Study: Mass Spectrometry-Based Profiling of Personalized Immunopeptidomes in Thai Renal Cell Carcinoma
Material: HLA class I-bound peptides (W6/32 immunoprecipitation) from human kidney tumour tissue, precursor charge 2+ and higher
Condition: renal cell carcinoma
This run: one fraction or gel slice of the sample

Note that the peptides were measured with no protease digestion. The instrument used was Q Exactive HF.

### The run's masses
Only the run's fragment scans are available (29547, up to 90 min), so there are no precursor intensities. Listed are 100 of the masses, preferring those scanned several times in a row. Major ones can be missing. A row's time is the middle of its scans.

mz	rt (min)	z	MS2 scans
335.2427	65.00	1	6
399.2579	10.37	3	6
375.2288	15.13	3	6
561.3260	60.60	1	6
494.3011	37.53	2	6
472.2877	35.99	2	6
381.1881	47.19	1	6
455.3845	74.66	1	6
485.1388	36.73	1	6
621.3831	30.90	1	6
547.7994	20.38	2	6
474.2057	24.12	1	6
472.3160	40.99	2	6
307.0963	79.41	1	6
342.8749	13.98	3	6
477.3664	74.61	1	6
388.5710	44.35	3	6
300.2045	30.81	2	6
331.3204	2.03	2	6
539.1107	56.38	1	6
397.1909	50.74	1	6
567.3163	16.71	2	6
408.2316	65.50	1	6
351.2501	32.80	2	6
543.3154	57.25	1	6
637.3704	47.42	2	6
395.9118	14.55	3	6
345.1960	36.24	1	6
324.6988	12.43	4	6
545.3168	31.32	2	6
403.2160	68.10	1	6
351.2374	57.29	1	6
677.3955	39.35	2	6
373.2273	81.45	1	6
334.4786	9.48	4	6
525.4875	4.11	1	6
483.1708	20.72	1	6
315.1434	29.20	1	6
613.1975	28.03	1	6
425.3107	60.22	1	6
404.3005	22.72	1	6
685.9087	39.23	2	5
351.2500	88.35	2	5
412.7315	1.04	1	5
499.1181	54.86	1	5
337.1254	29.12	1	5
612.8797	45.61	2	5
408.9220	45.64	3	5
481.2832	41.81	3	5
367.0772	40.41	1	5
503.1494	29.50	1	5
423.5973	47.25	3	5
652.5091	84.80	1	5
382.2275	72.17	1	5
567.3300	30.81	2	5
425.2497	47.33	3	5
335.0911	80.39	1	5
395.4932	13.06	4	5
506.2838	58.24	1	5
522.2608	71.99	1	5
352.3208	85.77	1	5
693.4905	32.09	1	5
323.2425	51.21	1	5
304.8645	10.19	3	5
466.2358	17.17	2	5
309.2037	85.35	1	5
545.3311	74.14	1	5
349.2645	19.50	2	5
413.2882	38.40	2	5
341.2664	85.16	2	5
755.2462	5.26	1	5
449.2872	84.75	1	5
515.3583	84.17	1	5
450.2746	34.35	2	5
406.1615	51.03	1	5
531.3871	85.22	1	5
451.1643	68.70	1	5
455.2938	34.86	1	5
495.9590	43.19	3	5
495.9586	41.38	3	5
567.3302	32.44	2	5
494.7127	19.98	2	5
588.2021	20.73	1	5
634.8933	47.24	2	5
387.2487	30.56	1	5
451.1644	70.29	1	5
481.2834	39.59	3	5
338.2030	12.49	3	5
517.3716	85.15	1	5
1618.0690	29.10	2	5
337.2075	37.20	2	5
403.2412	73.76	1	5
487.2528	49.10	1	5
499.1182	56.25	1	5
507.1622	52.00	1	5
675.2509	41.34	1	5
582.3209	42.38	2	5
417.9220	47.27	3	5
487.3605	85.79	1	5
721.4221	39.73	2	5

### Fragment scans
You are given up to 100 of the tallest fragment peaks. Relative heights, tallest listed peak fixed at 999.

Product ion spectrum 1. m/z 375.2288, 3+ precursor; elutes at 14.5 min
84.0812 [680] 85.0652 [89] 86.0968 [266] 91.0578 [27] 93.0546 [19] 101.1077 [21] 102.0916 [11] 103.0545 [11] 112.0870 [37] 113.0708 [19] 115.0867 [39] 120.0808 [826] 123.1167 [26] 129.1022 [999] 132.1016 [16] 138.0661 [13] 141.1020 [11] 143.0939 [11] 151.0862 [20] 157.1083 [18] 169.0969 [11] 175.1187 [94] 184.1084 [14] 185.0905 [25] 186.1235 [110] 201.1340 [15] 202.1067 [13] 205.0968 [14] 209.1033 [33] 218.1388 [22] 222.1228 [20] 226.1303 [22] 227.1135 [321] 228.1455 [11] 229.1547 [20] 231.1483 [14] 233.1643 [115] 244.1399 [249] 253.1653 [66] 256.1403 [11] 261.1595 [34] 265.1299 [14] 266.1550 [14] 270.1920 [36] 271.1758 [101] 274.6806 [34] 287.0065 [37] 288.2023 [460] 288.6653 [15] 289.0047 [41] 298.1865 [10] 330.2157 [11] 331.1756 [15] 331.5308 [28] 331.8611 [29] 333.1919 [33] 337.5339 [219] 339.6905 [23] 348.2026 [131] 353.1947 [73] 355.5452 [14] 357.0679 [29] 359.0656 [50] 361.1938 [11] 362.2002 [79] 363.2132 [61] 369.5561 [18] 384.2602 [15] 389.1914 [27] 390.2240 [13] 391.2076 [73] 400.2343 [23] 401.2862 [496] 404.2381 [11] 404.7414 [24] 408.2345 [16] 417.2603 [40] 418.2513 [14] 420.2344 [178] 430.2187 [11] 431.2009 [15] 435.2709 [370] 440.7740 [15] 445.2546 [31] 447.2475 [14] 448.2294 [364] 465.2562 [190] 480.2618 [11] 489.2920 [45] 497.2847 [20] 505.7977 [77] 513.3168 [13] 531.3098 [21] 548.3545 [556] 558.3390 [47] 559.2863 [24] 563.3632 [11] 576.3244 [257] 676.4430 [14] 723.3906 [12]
Likeliest peptide: SRFGKFIRI - very high, 99%
Source protein: Myosin-9 (MYH9, P35579) (or a close relative)
Explained peaks: 120.08 F immonium; 84.08 K-17 immonium; 548.35 y4; 401.29 y3; 288.20 y2; 448.23 b4; 227.11 b2-17; 86.10 L/I immonium; 576.32 b5; 244.14 b2; 420.23 a4; 233.16 internal FI-28; 186.12 internal GK; 271.18 y2-17; 362.20 b6^2; 353.19 b6-18^2; 391.21 b3; 363.21 a3; 489.29 internal RFGK; 417.26 internal FIR; 112.09 R-17 immonium; 270.19 y2-18; 261.16 internal FI; 274.68 y4^2; 333.19 internal FGK; 226.13 b2-18; 101.11 K immonium; 369.56 p-17^3; 132.10 y1; 288.67 b5^2; 431.20 b4-17; 384.26 y3-17; 440.77 y7^2; 205.10 internal FG; 676.44 y5; 723.39 b6; 330.22 y5-17^2; 480.26 internal FGKF; 430.22 b4-18

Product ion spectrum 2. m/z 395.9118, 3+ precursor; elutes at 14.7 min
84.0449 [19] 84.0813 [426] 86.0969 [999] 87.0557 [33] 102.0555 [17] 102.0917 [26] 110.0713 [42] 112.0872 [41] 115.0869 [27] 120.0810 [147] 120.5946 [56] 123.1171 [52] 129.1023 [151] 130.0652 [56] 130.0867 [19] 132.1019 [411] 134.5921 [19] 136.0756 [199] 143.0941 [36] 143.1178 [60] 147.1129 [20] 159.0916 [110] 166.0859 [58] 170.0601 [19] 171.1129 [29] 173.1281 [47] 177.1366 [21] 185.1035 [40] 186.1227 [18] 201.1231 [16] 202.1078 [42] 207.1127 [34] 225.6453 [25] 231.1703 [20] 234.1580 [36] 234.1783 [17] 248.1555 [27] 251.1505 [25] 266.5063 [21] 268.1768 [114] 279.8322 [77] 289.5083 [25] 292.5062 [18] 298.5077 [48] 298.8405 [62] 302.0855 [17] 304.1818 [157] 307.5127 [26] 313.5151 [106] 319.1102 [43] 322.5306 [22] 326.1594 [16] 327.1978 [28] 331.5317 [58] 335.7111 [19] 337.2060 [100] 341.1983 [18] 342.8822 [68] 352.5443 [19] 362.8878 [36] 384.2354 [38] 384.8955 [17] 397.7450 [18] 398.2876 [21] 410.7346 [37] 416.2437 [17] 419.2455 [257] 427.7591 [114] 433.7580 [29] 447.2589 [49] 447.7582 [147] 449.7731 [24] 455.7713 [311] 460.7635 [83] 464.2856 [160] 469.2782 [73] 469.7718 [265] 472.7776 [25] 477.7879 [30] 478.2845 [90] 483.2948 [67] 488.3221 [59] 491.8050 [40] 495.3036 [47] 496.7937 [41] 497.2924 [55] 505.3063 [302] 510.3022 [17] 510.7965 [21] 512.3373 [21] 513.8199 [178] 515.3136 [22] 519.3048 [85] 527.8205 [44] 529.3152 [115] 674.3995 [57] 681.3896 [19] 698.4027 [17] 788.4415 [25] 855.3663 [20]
Likeliest peptide: KRINWRTVL - very high, 99%
Source protein: Ornithine decarboxylase antizyme 1 (OAZ1, P54368)
Explained peaks: 86.10 L/I immonium; 84.08 K-17 immonium; 132.10 y1; 469.77 b7-17^2; 419.25 b6-17^2; 529.32 y8^2; 268.18 b2-17; 427.76 b6^2; 159.09 W immonium; 478.28 b7^2; 519.30 b8-17^2; 469.28 b7-18^2; 488.32 y4; 674.40 y5; 495.30 b4-17; 527.82 b8^2; 112.09 R-17 immonium; 384.24 internal RIN; 87.06 N immonium; 248.16 b4-17^2; 788.44 y6; 512.34 b4; 398.29 b3; 231.17 y2; 681.39 b5-17; 134.59 b2-17^2; 341.20 b5-17^2; 698.40 b5

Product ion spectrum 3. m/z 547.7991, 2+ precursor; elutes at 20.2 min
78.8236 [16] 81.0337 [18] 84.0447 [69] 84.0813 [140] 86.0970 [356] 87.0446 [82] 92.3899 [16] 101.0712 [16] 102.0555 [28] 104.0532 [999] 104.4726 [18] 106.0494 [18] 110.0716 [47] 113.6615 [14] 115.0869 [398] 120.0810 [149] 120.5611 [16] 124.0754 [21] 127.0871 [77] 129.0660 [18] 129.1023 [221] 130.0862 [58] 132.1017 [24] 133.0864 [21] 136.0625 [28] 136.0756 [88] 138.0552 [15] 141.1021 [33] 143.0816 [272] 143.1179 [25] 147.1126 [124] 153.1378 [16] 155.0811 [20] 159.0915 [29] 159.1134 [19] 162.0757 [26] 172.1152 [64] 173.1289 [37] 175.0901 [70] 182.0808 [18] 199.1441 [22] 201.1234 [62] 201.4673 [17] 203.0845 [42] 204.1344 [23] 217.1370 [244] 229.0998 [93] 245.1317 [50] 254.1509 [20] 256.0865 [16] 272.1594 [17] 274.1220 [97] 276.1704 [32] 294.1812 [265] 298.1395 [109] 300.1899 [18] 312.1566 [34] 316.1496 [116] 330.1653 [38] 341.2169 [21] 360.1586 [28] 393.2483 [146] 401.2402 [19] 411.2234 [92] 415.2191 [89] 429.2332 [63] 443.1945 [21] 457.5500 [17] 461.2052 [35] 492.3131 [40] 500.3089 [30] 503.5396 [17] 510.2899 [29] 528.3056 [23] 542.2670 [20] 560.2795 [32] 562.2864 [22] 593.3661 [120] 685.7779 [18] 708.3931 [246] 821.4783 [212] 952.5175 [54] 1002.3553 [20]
Likeliest peptide: AAMLDTVVFK - very high, 99%
Source protein: 26S proteasome non-ATPase regulatory subunit 14 (PSMD14, O00487)
Explained peaks: 104.05 M immonium; 115.09 a2; 86.10 L/I immonium; 143.08 b2; 294.18 y2; 708.39 y6; 217.14 internal ML-28; 129.10 y1-18; 821.48 y7; 120.08 F immonium; 393.25 y3; 84.08 K-17 immonium; 147.11 y1; 593.37 y5; 316.15 internal DTV; 298.14 internal DTV-18; 274.12 b3; 415.22 internal DTVV; 175.09 internal AM-28; 429.23 internal LDTV; 201.12 internal TV; 130.09 y1-17; 952.52 y8; 245.13 internal ML; 203.08 internal AM; 492.31 y4; 330.17 internal LDT; 173.13 internal TV-28; 461.21 internal MLDT; 312.16 internal LDT-18; 276.17 y2-18; 360.16 internal MLD; 199.14 internal VV; 300.19 internal TVV

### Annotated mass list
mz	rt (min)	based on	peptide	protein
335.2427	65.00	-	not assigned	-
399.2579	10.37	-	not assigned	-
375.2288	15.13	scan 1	SRFGKFIRI	MYH9 (or a close relative)
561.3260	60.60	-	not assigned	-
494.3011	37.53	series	probably an ethoxylated polymer, in a series 44.026 Da apart in neutral mass	-
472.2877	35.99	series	probably an ethoxylated polymer, in a series 44.026 Da apart in neutral mass	-
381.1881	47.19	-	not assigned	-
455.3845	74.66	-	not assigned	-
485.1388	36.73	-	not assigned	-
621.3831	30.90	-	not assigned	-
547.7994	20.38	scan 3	AAMLDTVVFK	PSMD14
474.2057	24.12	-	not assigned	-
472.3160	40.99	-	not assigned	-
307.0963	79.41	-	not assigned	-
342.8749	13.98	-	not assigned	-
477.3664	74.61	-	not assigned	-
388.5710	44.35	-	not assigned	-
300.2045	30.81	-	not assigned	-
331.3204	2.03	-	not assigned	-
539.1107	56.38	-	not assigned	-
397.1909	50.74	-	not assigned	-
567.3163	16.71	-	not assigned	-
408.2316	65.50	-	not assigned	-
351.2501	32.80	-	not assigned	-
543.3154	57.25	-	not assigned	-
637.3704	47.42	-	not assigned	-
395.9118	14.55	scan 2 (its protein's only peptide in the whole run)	KRINWRTVL	OAZ1 (rests on one peptide)
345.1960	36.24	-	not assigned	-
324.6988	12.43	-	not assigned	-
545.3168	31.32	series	probably an ethoxylated polymer, in a series 44.026 Da apart in neutral mass	-
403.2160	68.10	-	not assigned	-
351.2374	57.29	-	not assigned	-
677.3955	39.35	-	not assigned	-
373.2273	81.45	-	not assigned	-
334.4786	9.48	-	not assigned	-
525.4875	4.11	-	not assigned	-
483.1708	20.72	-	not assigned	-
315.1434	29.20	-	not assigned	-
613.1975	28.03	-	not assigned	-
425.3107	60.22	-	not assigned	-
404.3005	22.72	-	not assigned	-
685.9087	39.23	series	probably an ethoxylated polymer, in a series 44.026 Da apart in neutral mass	-
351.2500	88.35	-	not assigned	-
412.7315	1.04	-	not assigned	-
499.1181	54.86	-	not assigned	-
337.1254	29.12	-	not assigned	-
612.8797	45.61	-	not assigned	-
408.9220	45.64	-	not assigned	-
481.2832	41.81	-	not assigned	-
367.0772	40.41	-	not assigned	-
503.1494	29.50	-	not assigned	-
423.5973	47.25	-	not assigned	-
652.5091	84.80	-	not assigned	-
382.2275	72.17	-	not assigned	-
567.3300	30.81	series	probably an ethoxylated polymer, in a series 44.026 Da apart in neutral mass	-
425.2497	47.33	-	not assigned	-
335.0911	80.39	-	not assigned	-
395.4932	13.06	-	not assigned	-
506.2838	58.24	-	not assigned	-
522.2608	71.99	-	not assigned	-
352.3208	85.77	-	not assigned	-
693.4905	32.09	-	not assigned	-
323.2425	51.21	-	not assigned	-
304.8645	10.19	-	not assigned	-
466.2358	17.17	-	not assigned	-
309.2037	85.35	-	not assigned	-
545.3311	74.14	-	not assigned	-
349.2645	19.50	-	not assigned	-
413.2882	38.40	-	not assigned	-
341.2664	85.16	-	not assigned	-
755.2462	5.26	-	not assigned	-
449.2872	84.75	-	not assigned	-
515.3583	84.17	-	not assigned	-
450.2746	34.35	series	probably an ethoxylated polymer, in a series 44.026 Da apart in neutral mass	-
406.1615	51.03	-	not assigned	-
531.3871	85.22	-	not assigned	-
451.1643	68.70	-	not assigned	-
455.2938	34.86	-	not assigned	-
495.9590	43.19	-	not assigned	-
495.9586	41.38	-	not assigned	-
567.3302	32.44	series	probably an ethoxylated polymer, in a series 44.026 Da apart in neutral mass	-
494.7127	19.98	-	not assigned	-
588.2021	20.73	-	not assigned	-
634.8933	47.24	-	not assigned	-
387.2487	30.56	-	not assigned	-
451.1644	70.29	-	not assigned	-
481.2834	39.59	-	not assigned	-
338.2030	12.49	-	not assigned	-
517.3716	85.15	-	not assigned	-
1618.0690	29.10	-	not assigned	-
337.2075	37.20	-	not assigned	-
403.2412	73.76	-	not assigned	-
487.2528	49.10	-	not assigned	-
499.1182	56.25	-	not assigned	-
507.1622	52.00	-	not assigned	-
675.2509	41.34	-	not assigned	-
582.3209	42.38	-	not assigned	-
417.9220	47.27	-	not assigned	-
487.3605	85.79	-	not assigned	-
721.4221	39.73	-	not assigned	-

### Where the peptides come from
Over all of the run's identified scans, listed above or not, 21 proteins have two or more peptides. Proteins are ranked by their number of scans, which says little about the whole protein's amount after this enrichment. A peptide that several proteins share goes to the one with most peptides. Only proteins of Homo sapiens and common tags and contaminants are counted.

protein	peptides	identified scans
Albumin (ALB, P02769, Bos taurus), a common contaminant	3	26
26S proteasome non-ATPase regulatory subunit 14 (PSMD14, O00487)	2	16
Unconventional myosin-Ic (MYO1C, O00159)	2	11
Dynein light chain roadblock-type 1 (DYNLRB1, Q9NP97)	2	10
Myosin-9 (MYH9, P35579)	2	10
Plexin-A1 (PLXNA1, Q9UIW2)	3	9
Neuroblast differentiation-associated protein AHNAK (AHNAK, Q09666)	6	8
Complement C3 (C3, P01024)	3	5
General transcription factor II-I (GTF2I, P78347)	2	5
Vimentin (VIM, P08670)	4	4
Transformation/transcription domain-associated protein (TRRAP, Q9Y4A5)	3	3
Ras-related GTP-binding protein A (RRAGA, Q7L523) (or a close relative)	2	3
Programmed cell death 6-interacting protein (PDCD6IP, Q8WUM4)	2	3
Beta-casein (CSN2, P02666, Bos taurus), a common contaminant	2	3
Galectin-3 (LGALS3, P17931)	2	2
BOS complex subunit NOMO1 (NOMO1, Q15155) (or a close relative)	2	2
Filamin-A (FLNA, P21333)	2	2
1-phosphatidylinositol 3-phosphate 5-kinase (PIKFYVE, Q9Y2I7)	2	2
Fibronectin (FN1, P02751)	2	2
Aryl hydrocarbon receptor (AHR, P35869)	2	2
Integrin alpha-V (ITGAV, P06756)	2	2